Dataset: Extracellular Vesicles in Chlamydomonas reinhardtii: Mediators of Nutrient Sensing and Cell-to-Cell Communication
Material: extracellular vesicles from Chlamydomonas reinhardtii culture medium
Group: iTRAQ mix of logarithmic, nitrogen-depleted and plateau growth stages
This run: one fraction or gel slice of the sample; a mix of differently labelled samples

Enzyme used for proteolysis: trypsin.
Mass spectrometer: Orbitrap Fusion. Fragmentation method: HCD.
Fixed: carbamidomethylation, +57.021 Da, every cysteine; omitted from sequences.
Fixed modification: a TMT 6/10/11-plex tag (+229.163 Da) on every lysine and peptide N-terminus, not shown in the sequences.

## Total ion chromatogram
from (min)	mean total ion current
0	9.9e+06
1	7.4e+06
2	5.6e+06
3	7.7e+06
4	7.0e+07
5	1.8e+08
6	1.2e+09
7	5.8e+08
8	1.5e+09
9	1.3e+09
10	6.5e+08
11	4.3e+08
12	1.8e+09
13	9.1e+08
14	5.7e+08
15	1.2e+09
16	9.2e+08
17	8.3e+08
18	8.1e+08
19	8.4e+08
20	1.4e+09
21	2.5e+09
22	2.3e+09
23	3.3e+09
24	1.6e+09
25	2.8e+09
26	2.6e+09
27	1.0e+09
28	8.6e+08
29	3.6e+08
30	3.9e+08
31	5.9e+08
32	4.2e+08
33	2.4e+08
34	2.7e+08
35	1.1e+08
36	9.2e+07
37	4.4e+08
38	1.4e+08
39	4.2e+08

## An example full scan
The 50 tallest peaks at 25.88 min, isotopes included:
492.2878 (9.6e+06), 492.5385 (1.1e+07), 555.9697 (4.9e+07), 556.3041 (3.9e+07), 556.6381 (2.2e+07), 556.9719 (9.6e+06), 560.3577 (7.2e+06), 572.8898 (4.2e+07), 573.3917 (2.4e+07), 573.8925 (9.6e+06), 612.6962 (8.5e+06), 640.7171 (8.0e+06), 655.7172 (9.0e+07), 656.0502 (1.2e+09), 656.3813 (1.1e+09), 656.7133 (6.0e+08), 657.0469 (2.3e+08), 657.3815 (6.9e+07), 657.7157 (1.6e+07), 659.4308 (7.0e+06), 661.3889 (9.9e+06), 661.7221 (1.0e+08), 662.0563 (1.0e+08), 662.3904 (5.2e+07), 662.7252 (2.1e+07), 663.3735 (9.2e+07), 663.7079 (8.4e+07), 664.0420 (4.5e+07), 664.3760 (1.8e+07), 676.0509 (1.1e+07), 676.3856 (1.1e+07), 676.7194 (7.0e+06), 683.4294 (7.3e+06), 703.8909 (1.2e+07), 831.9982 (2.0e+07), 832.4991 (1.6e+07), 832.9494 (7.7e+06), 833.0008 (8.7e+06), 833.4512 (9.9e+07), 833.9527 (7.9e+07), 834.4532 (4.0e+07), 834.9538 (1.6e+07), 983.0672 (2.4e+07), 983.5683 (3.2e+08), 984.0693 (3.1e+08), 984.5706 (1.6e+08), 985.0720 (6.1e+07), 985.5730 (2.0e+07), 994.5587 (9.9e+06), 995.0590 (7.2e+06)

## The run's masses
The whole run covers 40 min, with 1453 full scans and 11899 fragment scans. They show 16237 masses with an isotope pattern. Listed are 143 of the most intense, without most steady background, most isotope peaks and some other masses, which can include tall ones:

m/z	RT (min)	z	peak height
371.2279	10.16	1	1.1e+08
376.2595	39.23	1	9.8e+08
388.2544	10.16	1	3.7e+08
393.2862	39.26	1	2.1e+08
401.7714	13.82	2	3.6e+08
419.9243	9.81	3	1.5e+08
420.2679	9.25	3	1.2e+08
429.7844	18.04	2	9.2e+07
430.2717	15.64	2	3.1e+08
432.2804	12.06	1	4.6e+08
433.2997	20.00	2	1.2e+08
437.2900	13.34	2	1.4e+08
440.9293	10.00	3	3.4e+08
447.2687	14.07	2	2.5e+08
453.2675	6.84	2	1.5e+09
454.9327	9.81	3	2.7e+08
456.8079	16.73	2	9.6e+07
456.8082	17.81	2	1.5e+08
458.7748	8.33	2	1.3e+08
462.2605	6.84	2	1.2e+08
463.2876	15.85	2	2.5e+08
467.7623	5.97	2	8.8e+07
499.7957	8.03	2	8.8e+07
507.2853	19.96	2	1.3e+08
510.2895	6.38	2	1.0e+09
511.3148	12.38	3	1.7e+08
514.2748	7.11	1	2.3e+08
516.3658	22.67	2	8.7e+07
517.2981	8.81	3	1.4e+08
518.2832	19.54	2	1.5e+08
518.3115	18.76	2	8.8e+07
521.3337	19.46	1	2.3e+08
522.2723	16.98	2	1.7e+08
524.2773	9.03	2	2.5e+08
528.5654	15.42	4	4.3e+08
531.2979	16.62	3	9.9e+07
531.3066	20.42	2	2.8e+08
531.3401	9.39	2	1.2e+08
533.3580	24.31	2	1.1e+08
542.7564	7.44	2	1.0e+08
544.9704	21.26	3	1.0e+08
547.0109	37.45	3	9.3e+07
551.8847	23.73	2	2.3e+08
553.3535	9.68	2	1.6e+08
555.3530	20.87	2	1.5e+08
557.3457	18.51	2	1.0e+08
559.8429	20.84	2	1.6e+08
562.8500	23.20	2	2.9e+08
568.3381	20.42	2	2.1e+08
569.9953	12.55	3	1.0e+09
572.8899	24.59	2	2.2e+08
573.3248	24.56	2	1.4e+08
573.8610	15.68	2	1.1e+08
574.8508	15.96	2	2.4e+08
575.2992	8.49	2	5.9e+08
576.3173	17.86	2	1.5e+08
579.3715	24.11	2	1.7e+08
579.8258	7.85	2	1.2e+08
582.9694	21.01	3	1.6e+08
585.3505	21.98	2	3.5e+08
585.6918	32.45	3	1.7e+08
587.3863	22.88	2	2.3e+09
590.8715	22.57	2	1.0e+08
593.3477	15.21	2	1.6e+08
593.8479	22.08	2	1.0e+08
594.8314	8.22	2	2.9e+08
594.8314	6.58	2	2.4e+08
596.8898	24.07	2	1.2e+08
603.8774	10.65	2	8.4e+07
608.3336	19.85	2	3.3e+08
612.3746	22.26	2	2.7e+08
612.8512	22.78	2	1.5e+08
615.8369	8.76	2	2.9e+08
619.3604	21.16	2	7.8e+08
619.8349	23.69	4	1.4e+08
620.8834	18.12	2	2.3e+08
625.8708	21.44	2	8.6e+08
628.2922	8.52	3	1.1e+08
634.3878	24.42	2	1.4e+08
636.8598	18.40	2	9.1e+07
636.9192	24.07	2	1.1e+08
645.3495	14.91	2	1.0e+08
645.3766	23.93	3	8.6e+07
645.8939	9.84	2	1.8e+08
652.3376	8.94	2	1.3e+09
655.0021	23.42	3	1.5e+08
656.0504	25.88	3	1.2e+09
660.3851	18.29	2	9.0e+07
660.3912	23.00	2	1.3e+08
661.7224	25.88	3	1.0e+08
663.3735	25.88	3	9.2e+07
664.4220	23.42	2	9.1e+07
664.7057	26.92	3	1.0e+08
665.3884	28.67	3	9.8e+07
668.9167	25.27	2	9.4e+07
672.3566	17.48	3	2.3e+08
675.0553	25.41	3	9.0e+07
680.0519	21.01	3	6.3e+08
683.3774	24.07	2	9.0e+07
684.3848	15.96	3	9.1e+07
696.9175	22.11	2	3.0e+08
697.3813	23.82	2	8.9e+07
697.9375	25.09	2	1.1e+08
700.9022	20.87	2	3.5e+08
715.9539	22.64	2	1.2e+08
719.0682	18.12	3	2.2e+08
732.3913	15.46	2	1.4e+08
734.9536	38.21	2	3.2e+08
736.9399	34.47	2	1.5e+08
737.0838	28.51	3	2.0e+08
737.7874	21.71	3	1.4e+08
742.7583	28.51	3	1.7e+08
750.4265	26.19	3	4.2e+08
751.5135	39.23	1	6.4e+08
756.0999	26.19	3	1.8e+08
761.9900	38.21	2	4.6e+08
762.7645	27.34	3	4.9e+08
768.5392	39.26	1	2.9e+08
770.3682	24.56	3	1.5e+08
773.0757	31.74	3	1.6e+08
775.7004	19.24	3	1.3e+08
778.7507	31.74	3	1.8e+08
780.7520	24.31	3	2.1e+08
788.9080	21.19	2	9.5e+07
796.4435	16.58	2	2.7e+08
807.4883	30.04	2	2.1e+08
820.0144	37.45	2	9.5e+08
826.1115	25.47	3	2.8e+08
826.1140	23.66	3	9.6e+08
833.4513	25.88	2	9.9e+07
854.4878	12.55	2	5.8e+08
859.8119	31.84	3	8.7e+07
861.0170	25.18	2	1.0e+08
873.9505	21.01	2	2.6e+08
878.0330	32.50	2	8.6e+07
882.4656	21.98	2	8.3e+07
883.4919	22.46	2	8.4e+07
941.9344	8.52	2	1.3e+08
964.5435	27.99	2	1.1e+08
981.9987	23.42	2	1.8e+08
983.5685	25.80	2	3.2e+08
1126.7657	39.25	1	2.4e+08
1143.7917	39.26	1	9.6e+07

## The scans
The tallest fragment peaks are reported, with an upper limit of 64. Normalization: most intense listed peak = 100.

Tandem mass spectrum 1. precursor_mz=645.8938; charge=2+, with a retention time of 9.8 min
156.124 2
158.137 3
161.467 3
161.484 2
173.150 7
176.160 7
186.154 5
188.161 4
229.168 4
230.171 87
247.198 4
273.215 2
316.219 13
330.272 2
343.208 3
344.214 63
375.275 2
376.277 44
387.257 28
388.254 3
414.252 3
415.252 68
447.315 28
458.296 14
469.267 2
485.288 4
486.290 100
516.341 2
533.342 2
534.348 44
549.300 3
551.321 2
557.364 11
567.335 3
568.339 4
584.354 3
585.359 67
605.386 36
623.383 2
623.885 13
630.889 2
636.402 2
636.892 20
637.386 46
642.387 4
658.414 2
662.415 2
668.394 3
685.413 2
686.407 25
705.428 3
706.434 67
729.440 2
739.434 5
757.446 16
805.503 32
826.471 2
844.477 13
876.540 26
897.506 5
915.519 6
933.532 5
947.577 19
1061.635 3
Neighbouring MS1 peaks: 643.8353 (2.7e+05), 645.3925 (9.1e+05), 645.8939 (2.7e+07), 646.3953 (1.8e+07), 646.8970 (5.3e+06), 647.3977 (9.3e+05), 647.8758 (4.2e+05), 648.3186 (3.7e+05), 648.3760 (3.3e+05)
Marked peaks: 230.171 = tag ion | 316.219 = a1 | 344.214 = b1 | 376.277 = y1 | 387.257 = a2 | 415.252 = b2 | 447.315 = y2 | 458.296 = a3 | 469.267 = b3-NH3 | 486.290 = b3 | 516.341 = y3-H2O | 534.348 = y3 | 557.364 = a4 | 585.359 = b4 | 605.386 = y4 | 636.892 = parent-H2O 2+ | 637.386 = parent-NH3 2+ | 658.414 = a5 | 668.394 = b5-H2O | 686.407 = b5 | 706.434 = y5 | 739.434 = b6-H2O | 757.446 = b6 | 805.503 = y6 | 826.471 = b7-H2O | 844.477 = b7 | 876.540 = y7 | 897.506 = b8-H2O | 915.519 = b8 | 947.577 = y8
Peptide matches:
1) NAAVTASAK (very strong, 99%)

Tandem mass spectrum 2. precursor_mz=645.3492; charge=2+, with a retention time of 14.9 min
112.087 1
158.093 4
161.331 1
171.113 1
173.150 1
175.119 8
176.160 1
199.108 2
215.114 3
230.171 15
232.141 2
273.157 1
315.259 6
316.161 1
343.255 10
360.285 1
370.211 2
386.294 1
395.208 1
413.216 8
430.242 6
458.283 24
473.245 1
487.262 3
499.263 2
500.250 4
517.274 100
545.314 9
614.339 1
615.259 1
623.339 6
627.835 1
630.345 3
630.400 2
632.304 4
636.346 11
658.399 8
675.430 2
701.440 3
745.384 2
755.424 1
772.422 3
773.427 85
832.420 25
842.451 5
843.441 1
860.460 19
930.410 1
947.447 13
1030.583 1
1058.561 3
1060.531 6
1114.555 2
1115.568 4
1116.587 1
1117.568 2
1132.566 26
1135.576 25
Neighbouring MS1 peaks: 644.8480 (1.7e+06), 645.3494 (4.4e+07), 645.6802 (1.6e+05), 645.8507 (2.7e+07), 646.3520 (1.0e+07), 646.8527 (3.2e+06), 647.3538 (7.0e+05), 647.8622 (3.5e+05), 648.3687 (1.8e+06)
Marked peaks: 112.087 = imm(R-NH3) | 158.093 = y1-NH3 | 171.113 = internal-PT-CO | 175.119 = y1 | 199.108 = internal-PT | 215.114 = y2-NH3 | 230.171 = tag ion | 232.141 = y2 | 315.259 = a1 | 316.161 = y3-NH3 | 343.255 = b1 | 413.216 = y4-NH3 | 430.242 = y4 | 458.283 = b2 | 499.263 = y5-H2O | 500.250 = y5-NH3 | 517.274 = y5 | 545.314 = b3 | 630.400 = a4 | 632.304 = y6 | 636.346 = parent-H2O 2+ | 658.399 = b4 | 745.384 = y7 | 773.427 = b5 | 832.420 = y8 | 842.451 = b6-H2O | 860.460 = b6 | 947.447 = y9 | 1058.561 = b8
Peptide matches:
1) LDSIDSPTGR (very strong, 99%)

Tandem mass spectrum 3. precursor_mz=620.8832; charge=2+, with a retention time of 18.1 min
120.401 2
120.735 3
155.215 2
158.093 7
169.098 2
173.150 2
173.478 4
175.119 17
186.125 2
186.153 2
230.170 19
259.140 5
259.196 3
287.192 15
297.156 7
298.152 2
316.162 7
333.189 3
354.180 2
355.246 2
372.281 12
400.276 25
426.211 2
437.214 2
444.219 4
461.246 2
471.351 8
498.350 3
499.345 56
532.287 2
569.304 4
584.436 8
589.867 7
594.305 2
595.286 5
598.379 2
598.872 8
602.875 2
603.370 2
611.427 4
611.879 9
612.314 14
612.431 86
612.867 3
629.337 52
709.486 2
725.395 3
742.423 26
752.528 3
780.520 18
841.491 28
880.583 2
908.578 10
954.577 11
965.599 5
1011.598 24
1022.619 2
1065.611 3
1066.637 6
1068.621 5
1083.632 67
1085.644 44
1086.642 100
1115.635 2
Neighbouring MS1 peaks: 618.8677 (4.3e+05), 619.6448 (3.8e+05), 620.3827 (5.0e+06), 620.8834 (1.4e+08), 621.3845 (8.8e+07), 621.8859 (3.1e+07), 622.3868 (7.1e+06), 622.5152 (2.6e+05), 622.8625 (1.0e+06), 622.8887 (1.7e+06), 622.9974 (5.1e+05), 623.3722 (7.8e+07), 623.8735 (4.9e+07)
Marked peaks: 158.093 = y1-NH3 | 169.098 = internal-PA | 175.119 = y1 | 230.170 = tag ion | 259.140 = y2-NH3 | 259.196 = a1 | 287.192 = b1 | 297.156 = internal-PAQ | 316.162 = y3-NH3 | 333.189 = y3 | 354.180 = internal-PAQG | 372.281 = a2 | 400.276 = b2 | 444.219 = y4-NH3 | 461.246 = y4 | 471.351 = a3 | 499.345 = b3 | 532.287 = y5 | 584.436 = a4 | 611.879 = parent-H2O 2+ | 612.314 = y6-NH3 | 612.431 = b4 | 629.337 = y6 | 709.486 = b5 | 725.395 = y7-NH3 | 742.423 = y7 | 752.528 = a6 | 780.520 = b6 | 841.491 = y8 | 880.583 = a7 | 908.578 = b7 | 954.577 = y9 | 965.599 = b8
Peptide matches:
1) GLVIPAQGTR (very strong, 99%)

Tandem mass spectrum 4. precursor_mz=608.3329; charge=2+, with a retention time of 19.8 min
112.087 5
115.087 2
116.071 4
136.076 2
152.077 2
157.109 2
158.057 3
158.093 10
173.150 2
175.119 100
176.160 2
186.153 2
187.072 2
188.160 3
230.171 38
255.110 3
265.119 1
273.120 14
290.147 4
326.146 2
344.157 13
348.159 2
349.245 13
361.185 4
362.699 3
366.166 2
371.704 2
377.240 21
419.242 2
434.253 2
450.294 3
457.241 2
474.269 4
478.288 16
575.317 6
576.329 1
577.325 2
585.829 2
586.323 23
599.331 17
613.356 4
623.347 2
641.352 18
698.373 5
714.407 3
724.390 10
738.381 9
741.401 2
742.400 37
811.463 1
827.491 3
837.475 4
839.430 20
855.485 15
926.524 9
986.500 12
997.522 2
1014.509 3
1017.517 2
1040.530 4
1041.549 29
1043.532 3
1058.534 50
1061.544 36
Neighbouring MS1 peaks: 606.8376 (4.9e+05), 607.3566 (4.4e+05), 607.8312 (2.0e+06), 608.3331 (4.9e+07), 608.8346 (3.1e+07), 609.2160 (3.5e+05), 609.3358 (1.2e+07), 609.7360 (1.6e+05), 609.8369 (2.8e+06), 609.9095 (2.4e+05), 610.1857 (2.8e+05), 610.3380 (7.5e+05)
Marked peaks: 112.087 = imm(R-NH3) | 136.076 = imm(Y) | 157.109 = y1-H2O | 158.093 = y1-NH3 | 175.119 = y1 | 187.072 = internal-AD | 230.171 = tag ion | 265.119 = internal-TY | 273.120 = y2-NH3 | 290.147 = y2 | 344.157 = y3-NH3 | 348.159 = internal-TYT-H2O | 349.245 = a1 | 361.185 = y3 | 366.166 = internal-TYT | 377.240 = b1 | 450.294 = a2 | 457.241 = y4-NH3 | 474.269 = y4 | 478.288 = b2 | 575.317 = y5 | 599.331 = parent-H2O 2+ | 613.356 = a3 | 623.347 = b3-H2O | 641.352 = b3 | 714.407 = a4 | 724.390 = b4-H2O | 738.381 = y6 | 742.400 = b4 | 827.491 = a5 | 837.475 = b5-H2O | 839.430 = y7 | 855.485 = b5 | 926.524 = b6 | 1041.549 = b7
Peptide matches:
1) FTYTIADR (very strong, 99%)

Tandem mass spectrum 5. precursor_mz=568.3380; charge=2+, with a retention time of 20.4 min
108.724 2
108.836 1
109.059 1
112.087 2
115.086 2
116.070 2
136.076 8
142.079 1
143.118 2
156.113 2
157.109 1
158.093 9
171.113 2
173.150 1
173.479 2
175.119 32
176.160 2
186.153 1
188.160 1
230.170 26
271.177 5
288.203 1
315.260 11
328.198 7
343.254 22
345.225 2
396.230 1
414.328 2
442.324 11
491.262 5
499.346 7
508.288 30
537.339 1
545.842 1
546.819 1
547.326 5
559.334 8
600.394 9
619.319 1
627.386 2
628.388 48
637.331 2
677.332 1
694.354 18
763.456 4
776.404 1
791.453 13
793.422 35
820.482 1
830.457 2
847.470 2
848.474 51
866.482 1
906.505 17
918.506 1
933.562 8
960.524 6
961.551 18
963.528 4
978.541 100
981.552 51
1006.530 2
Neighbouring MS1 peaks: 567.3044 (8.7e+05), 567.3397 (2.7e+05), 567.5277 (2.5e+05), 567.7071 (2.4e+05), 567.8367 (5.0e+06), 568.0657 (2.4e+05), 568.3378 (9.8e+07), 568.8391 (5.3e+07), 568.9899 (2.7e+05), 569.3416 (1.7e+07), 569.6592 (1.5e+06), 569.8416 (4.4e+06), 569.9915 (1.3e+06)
Marked peaks: 112.087 = imm(R-NH3) | 136.076 = imm(Y) | 143.118 = internal-GL-CO | 157.109 = y1-H2O | 158.093 = y1-NH3 | 171.113 = internal-GL | 175.119 = y1 | 230.170 = tag ion | 271.177 = y2-NH3 | 288.203 = y2 | 315.260 = a1 | 328.198 = y3-NH3 | 343.254 = b1 | 345.225 = y3 | 414.328 = a2 | 442.324 = b2 | 491.262 = y4-NH3 | 499.346 = b3 | 508.288 = y4 | 559.334 = parent-H2O 2+ | 600.394 = a4 | 619.319 = y5-H2O | 628.388 = b4 | 637.331 = y5 | 677.332 = y6-NH3 | 694.354 = y6 | 763.456 = a5 | 791.453 = b5 | 793.422 = y7 | 820.482 = a6 | 830.457 = b6-H2O | 848.474 = b6 | 933.562 = a7 | 961.551 = b7
Peptide matches:
1) LVGEYGLR (very strong, 99%)

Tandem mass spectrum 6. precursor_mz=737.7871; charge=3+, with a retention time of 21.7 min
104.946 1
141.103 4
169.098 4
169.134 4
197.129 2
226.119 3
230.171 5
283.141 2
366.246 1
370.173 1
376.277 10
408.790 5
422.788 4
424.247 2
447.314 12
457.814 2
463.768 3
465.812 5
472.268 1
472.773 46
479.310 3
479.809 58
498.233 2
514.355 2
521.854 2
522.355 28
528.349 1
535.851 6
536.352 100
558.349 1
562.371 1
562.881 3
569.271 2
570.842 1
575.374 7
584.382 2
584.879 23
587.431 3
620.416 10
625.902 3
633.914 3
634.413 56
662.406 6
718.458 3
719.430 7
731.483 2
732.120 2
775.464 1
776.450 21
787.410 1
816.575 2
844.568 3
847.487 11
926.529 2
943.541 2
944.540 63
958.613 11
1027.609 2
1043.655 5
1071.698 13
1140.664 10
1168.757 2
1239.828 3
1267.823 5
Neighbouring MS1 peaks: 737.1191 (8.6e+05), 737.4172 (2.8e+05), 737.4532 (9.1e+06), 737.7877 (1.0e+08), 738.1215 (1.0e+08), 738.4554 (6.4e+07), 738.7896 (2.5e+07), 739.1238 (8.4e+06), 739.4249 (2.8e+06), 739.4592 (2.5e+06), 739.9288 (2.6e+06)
Marked peaks: 141.103 = internal-PA-CO | 169.098 = internal-PA | 169.134 = internal-PV-CO | 197.129 = internal-PV | 226.119 = internal-PAG | 230.171 = tag ion | 283.141 = internal-PAGG | 366.246 = b3 2+ | 370.173 = internal-PAGGS | 376.277 = y1 | 422.788 = b4 2+ | 424.247 = y7 2+ | 447.314 = y2 | 463.768 = y8-H2O 2+ | 472.773 = y8 2+ | 479.809 = b5 2+ | 498.233 = internal-PAGGSQ | 536.352 = b6 2+ | 558.349 = y3-NH3 | 575.374 = y3 | 584.879 = b7 2+ | 587.431 = b1 | 625.902 = b8-NH3 2+ | 634.413 = b8 2+ | 662.406 = y4 | 718.458 = b10 2+ | 719.430 = y5 | 731.483 = b3 | 732.120 = parent-NH3 3+ | 776.450 = y6 | 816.575 = a4 | 844.568 = b4 | 847.487 = y7 | 926.529 = y8-H2O | 944.540 = y8 | 958.613 = b5 | 1071.698 = b6 | 1140.664 = y10 | 1168.757 = b7 | 1239.828 = a8 | 1267.823 = b8
Peptide matches:
1) KSGINLPVPAGGSQAK (very strong, 99%)

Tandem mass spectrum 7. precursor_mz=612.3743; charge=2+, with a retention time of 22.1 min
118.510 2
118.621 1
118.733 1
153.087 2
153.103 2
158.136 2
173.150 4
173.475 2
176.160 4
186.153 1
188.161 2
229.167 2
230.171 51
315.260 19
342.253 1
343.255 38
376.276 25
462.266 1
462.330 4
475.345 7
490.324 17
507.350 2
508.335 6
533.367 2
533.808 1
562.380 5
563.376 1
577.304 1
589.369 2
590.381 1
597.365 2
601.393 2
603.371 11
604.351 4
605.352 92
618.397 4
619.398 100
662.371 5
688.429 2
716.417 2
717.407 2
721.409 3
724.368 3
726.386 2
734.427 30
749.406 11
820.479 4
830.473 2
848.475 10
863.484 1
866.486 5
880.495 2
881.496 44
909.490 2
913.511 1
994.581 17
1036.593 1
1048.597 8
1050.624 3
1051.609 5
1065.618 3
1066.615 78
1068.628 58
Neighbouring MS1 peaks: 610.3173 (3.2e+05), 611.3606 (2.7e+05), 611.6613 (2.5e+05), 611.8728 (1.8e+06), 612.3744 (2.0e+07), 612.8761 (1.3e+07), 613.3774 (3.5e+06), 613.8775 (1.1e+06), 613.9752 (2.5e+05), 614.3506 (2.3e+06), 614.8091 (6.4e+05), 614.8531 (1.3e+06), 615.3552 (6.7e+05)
Marked peaks: 230.171 = tag ion | 315.260 = a1 | 343.255 = b1 | 376.276 = y1 | 462.330 = a2 | 475.345 = y2 | 490.324 = b2 | 562.380 = y3 | 601.393 = y4-H2O | 603.371 = parent-H2O 2+ | 605.352 = b3 | 619.398 = y4 | 662.371 = b4 | 716.417 = y5-H2O | 717.407 = y5-NH3 | 721.409 = a5 | 734.427 = y5 | 749.406 = b5 | 820.479 = a6 | 848.475 = b6 | 863.484 = y6-H2O | 881.496 = y6
Peptide matches:
1) LFDGSVK (very strong, 99%)

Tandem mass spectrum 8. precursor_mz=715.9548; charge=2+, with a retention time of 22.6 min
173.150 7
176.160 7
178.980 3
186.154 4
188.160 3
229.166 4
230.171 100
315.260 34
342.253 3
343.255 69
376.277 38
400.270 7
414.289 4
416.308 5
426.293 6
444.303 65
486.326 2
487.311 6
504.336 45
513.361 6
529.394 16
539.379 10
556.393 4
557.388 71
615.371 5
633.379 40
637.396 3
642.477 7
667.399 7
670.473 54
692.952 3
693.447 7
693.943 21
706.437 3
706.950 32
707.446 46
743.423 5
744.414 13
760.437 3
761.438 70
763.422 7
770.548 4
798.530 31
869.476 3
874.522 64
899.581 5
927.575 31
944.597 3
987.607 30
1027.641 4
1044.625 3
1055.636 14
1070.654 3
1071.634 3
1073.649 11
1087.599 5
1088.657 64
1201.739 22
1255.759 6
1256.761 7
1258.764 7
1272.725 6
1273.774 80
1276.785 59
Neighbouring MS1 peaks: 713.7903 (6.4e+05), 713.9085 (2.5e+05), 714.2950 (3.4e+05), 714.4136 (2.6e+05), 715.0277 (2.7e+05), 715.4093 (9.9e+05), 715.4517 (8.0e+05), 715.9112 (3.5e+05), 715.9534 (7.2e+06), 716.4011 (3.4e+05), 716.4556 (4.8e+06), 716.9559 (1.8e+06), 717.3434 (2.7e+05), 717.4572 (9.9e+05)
Marked peaks: 230.171 = tag ion | 315.260 = a1 | 343.255 = b1 | 376.277 = y1 | 416.308 = a2 | 426.293 = b2-H2O | 444.303 = b2 | 486.326 = y2-H2O | 487.311 = y2-NH3 | 504.336 = y2 | 529.394 = a3 | 539.379 = b3-H2O | 557.388 = b3 | 615.371 = y3-H2O | 633.379 = y3 | 642.477 = a4 | 670.473 = b4 | 706.950 = parent-H2O 2+ | 707.446 = parent-NH3 2+ | 743.423 = y4-H2O | 744.414 = y4-NH3 | 761.438 = y4 | 798.530 = b5 | 874.522 = y5 | 899.581 = a6 | 927.575 = b6 | 987.607 = y6 | 1027.641 = a7 | 1055.636 = b7 | 1070.654 = y7-H2O | 1071.634 = y7-NH3 | 1088.657 = y7
Peptide matches:
1) LTIIQEQK (very strong, 99%)

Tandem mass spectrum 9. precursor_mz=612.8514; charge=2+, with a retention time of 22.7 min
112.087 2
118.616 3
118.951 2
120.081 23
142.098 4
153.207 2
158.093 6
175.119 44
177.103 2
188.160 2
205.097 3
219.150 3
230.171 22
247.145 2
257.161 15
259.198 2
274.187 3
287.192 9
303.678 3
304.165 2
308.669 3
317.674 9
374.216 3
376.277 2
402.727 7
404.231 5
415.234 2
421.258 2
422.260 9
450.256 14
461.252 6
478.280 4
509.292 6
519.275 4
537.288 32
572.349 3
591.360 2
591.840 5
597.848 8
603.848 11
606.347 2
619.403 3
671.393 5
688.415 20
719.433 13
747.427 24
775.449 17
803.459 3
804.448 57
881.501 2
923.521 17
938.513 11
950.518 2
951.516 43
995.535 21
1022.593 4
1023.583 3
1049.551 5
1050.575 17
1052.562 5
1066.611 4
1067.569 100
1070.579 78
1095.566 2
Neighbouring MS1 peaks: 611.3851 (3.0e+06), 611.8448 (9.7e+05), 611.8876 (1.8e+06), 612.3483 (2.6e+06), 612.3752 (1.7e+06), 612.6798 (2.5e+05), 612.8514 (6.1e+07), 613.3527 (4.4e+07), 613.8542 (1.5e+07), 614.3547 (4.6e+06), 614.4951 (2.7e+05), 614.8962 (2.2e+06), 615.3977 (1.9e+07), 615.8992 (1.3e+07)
Marked peaks: 112.087 = imm(R-NH3) | 120.081 = imm(F) | 158.093 = y1-NH3 | 175.119 = y1 | 177.103 = internal-GF-CO | 205.097 = internal-GF | 219.150 = internal-FV-CO | 230.171 = tag ion | 247.145 = internal-FV | 257.161 = y2-NH3 | 259.198 = a1 | 274.187 = y2 | 287.192 = b1 | 304.165 = internal-GFV | 404.231 = y3-NH3 | 415.234 = internal-PIGF | 421.258 = y3 | 422.260 = a2 | 450.256 = b2 | 461.252 = y4-NH3 | 478.280 = y4 | 509.292 = a3 | 519.275 = b3-H2O | 537.288 = b3 | 591.360 = y5 | 603.848 = parent-H2O 2+ | 671.393 = y6-NH3 | 688.415 = y6 | 719.433 = a5 | 747.427 = b5 | 775.449 = y7 | 804.448 = b6 | 923.521 = a7 | 938.513 = y8 | 951.516 = b7
Peptide matches:
1) GYSPIGFVR (very strong, 99%)

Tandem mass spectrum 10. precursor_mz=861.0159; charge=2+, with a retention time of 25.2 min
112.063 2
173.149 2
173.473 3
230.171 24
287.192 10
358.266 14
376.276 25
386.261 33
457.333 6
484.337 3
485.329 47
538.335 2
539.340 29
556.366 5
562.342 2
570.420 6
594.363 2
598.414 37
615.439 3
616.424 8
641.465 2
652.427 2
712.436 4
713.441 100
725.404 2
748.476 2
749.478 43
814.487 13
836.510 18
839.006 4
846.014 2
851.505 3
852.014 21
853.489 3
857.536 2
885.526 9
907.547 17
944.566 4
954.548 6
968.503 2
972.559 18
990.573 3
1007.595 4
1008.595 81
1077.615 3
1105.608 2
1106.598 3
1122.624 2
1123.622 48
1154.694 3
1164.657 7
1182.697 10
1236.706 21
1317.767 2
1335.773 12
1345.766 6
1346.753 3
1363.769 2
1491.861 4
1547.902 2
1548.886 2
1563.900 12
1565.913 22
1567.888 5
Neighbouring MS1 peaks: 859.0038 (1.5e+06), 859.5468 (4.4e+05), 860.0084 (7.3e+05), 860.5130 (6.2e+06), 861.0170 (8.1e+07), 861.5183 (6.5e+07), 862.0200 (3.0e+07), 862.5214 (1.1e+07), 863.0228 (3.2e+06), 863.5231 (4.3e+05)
Marked peaks: 230.171 = tag ion | 287.192 = b1 | 358.266 = a2 | 376.276 = y1 | 386.261 = b2 | 457.333 = a3 | 485.329 = b3 | 539.340 = y2 | 570.420 = a4 | 598.414 = b4 | 652.427 = y3 | 713.441 = b5 | 749.478 = y4 | 814.487 = b6 | 836.510 = y5 | 852.014 = parent-H2O 2+ | 857.536 = a7 | 885.526 = b7 | 907.547 = y6 | 944.566 = a8 | 954.548 = b8-H2O | 972.559 = b8 | 1008.595 = y7 | 1105.608 = y8-H2O | 1106.598 = y8-NH3 | 1123.622 = y8 | 1154.694 = a10 | 1182.697 = b10 | 1236.706 = y9 | 1317.767 = y10-H2O | 1335.773 = y10 | 1345.766 = b11
Peptide matches:
1) GVVLN[Deamidated]TASPIYK (very strong, 99%)

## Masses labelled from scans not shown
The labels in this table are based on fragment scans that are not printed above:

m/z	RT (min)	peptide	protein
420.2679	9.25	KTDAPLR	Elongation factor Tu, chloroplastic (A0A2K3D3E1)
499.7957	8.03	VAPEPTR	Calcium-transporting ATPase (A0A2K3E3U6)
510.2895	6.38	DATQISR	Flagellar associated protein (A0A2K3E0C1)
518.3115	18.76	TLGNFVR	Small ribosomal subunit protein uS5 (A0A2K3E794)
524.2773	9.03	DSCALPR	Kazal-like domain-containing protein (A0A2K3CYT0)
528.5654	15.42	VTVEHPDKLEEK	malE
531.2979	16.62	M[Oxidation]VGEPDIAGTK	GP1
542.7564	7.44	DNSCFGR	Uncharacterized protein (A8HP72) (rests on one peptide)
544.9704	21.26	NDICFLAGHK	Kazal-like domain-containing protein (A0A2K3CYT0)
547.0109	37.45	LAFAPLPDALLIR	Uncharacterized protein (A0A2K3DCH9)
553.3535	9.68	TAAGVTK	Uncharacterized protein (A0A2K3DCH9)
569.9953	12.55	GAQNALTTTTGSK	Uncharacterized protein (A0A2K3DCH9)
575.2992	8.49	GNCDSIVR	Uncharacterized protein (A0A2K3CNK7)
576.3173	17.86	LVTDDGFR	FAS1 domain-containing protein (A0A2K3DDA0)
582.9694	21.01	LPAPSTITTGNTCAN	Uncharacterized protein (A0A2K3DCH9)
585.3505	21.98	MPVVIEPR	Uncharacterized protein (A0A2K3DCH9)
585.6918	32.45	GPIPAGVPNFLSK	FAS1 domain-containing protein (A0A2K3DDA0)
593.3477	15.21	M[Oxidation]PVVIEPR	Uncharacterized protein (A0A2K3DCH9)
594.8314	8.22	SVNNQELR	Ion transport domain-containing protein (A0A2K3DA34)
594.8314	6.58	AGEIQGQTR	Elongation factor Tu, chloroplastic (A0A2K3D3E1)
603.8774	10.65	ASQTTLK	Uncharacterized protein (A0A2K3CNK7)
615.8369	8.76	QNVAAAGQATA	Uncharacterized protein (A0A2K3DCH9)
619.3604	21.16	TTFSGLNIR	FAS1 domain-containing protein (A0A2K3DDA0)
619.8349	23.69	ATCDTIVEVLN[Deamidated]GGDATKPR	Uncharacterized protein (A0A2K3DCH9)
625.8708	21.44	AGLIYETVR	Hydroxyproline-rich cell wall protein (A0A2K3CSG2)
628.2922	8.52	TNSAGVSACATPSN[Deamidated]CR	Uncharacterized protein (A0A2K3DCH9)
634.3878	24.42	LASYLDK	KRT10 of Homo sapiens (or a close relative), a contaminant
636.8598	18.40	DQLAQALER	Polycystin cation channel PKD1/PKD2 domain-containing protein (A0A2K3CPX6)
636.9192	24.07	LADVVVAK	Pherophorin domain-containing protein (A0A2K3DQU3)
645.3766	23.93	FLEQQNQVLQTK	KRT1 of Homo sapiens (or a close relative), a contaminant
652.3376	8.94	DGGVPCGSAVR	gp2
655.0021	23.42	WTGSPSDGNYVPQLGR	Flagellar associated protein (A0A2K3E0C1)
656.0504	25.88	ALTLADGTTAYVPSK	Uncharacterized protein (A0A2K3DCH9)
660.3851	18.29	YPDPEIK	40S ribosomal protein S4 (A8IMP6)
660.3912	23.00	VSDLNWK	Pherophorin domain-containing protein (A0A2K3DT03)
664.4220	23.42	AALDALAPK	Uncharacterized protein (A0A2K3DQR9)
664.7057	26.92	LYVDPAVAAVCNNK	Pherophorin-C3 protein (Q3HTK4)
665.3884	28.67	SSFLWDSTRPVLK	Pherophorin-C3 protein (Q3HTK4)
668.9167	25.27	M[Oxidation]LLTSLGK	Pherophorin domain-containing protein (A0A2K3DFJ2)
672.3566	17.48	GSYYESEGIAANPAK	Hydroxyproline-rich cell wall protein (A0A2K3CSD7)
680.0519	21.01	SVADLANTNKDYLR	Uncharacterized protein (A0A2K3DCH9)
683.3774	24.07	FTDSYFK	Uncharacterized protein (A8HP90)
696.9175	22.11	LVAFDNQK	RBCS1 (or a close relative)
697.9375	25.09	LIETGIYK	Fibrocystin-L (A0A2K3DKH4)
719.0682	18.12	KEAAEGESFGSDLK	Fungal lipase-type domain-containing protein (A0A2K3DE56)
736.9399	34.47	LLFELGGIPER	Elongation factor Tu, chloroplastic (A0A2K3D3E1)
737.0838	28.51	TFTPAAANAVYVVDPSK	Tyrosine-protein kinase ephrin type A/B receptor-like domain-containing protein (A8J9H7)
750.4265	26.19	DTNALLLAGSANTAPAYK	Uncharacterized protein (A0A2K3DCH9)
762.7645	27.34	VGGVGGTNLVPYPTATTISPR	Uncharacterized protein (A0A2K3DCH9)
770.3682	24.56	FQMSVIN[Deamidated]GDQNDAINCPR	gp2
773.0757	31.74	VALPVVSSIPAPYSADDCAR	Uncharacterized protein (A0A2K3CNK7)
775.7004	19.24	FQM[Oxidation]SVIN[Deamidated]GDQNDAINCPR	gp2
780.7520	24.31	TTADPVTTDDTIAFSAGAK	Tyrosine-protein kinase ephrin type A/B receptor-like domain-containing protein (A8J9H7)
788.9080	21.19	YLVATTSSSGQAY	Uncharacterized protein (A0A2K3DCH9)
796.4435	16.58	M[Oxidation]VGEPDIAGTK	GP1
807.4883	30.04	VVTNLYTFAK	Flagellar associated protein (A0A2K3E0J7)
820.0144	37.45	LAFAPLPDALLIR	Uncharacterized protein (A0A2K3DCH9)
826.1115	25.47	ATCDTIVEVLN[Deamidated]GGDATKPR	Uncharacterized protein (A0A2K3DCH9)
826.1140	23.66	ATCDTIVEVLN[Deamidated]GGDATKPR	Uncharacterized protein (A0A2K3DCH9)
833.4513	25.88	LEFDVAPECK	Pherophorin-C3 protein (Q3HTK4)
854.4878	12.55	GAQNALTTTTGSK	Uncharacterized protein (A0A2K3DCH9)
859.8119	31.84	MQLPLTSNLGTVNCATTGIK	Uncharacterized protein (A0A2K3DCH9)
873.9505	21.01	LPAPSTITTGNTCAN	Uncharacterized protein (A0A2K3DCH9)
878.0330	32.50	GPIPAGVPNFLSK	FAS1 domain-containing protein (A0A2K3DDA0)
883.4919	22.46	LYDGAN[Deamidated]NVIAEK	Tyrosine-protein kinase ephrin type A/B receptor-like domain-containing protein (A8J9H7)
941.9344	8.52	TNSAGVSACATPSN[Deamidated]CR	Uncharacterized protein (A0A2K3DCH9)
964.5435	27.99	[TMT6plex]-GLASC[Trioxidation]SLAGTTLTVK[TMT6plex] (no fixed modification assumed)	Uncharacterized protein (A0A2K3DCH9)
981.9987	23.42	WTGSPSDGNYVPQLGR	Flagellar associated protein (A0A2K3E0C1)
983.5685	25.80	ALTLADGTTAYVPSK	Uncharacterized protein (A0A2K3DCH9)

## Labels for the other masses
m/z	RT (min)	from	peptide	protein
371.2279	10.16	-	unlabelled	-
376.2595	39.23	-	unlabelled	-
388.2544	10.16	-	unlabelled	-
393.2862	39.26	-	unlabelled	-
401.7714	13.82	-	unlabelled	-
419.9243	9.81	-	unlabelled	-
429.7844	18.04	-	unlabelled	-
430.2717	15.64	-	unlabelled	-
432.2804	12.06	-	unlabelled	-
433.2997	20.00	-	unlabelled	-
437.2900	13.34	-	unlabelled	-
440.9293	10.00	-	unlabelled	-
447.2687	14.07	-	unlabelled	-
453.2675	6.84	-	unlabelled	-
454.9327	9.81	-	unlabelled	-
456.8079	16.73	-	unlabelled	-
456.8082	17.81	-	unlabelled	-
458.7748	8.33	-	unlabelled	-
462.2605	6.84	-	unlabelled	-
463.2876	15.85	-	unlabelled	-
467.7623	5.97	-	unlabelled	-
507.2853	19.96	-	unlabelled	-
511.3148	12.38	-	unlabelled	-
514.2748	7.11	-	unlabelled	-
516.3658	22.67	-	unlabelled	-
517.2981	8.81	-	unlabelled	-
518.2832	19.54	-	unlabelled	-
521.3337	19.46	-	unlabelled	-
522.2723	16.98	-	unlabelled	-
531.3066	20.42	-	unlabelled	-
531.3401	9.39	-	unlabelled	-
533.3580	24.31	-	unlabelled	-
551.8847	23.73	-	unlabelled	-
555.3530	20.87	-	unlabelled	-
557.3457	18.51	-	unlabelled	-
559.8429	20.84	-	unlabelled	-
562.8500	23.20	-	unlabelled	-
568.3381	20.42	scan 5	LVGEYGLR	Uncharacterized protein (A8JGF8)
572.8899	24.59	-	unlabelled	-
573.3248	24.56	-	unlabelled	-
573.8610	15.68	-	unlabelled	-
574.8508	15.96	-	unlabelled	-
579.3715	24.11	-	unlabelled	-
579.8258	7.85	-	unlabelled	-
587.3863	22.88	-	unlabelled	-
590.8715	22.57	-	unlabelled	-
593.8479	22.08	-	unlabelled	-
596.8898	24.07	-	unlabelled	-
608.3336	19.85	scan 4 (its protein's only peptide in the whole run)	FTYTIADR	Uncharacterized protein (A8J460) (rests on one peptide)
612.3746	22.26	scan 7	LFDGSVK	Kazal-like domain-containing protein (A0A2K3CYT0)
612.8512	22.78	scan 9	GYSPIGFVR	Elongation factor Tu, chloroplastic (A0A2K3D3E1)
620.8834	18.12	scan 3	GLVIPAQGTR	Autolysin (P31178)
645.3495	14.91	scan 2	LDSIDSPTGR	Pherophorin domain-containing protein (A0A2K3DFJ2)
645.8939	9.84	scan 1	NAAVTASAK	Tyrosine-protein kinase ephrin type A/B receptor-like domain-containing protein (A8J9H7)
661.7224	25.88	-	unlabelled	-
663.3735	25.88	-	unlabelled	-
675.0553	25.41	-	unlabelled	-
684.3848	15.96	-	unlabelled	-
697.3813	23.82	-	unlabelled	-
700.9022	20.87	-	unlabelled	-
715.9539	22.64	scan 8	LTIIQEQK	40S ribosomal protein S4 (A8IMP6)
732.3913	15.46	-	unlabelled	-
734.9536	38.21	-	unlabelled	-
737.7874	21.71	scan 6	KSGINLPVPAGGSQAK	Uncharacterized protein (A0A2K3E2D1)
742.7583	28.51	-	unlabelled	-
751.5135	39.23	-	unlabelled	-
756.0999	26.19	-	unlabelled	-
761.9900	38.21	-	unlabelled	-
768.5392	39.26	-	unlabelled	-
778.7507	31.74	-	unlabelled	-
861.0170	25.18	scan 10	GVVLN[Deamidated]TASPIYK	Uncharacterized protein (A0A2K3DCH9)
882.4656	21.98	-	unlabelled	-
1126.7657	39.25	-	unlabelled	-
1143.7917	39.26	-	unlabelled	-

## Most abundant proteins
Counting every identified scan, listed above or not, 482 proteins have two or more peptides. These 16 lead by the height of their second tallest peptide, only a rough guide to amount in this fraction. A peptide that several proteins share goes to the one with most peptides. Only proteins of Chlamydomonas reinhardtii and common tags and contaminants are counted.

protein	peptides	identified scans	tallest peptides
Uncharacterized protein (CHLRE_09g392867v5, A0A2K3DCH9)	119	277	1.2e+09 1.0e+09 9.6e+08
Kazal-like domain-containing protein (CHLRE_14g632450v5, A0A2K3CYT0)	10	16	2.7e+08 2.5e+08 1.0e+08
Tyrosine-protein kinase ephrin type A/B receptor-like domain-containing protein (CHLRE_16g650600v5, A8J9H7)	19	33	2.1e+08 2.0e+08 1.8e+08
Flagellar associated protein (CHLRE_02g077800v5, A0A2K3E0C1)	7	30	1.0e+09 1.8e+08 2.3e+07
FAS1 domain-containing protein (CHLRE_09g394200v5, A0A2K3DDA0)	16	29	7.8e+08 1.7e+08 1.5e+08
Uncharacterized protein (CHLRE_18g750047v5, A0A2K3CNK7)	29	52	5.9e+08 1.6e+08 8.4e+07
Cell wall glycoprotein GP2 (gp2, A1KR25)	20	39	1.3e+09 1.5e+08 7.8e+06
Elongation factor Tu, chloroplastic (CHLRE_12g498600v5, A0A2K3D3E1)	8	18	2.4e+08 1.5e+08 1.5e+08
Pherophorin-C3 protein (CHLRE_06g278162v5, Q3HTK4)	5	17	1.0e+08 9.9e+07 9.8e+07
Pherophorin domain-containing protein (CHLRE_09g409901v5, A0A2K3DFJ2)	6	10	1.0e+08 9.4e+07 3.2e+06
Histone H2A (H2A-II, P50567)	4	7	3.8e+08 9.1e+07 1.2e+06
40S ribosomal protein S4 (CHLRE_06g308250v5, A8IMP6)	4	10	1.2e+08 9.0e+07 2.3e+07
Calcium-transporting ATPase (CHLRE_02g145100v5, A0A2K3E3U6)	7	18	8.8e+07 6.0e+07 6.0e+07
Glutathione S-transferase class-mu 26 kDa isozyme (P08515, Schistosoma japonicum)	2	4	7.5e+07 5.8e+07
Uncharacterized protein (CHLRE_08g359750v5, A8JGF8)	2	2	2.1e+08 5.4e+07
Pherophorin domain-containing protein (CHLRE_17g696700v5, A0A2K3CNM5)	3	7	7.8e+07 5.3e+07 1.2e+07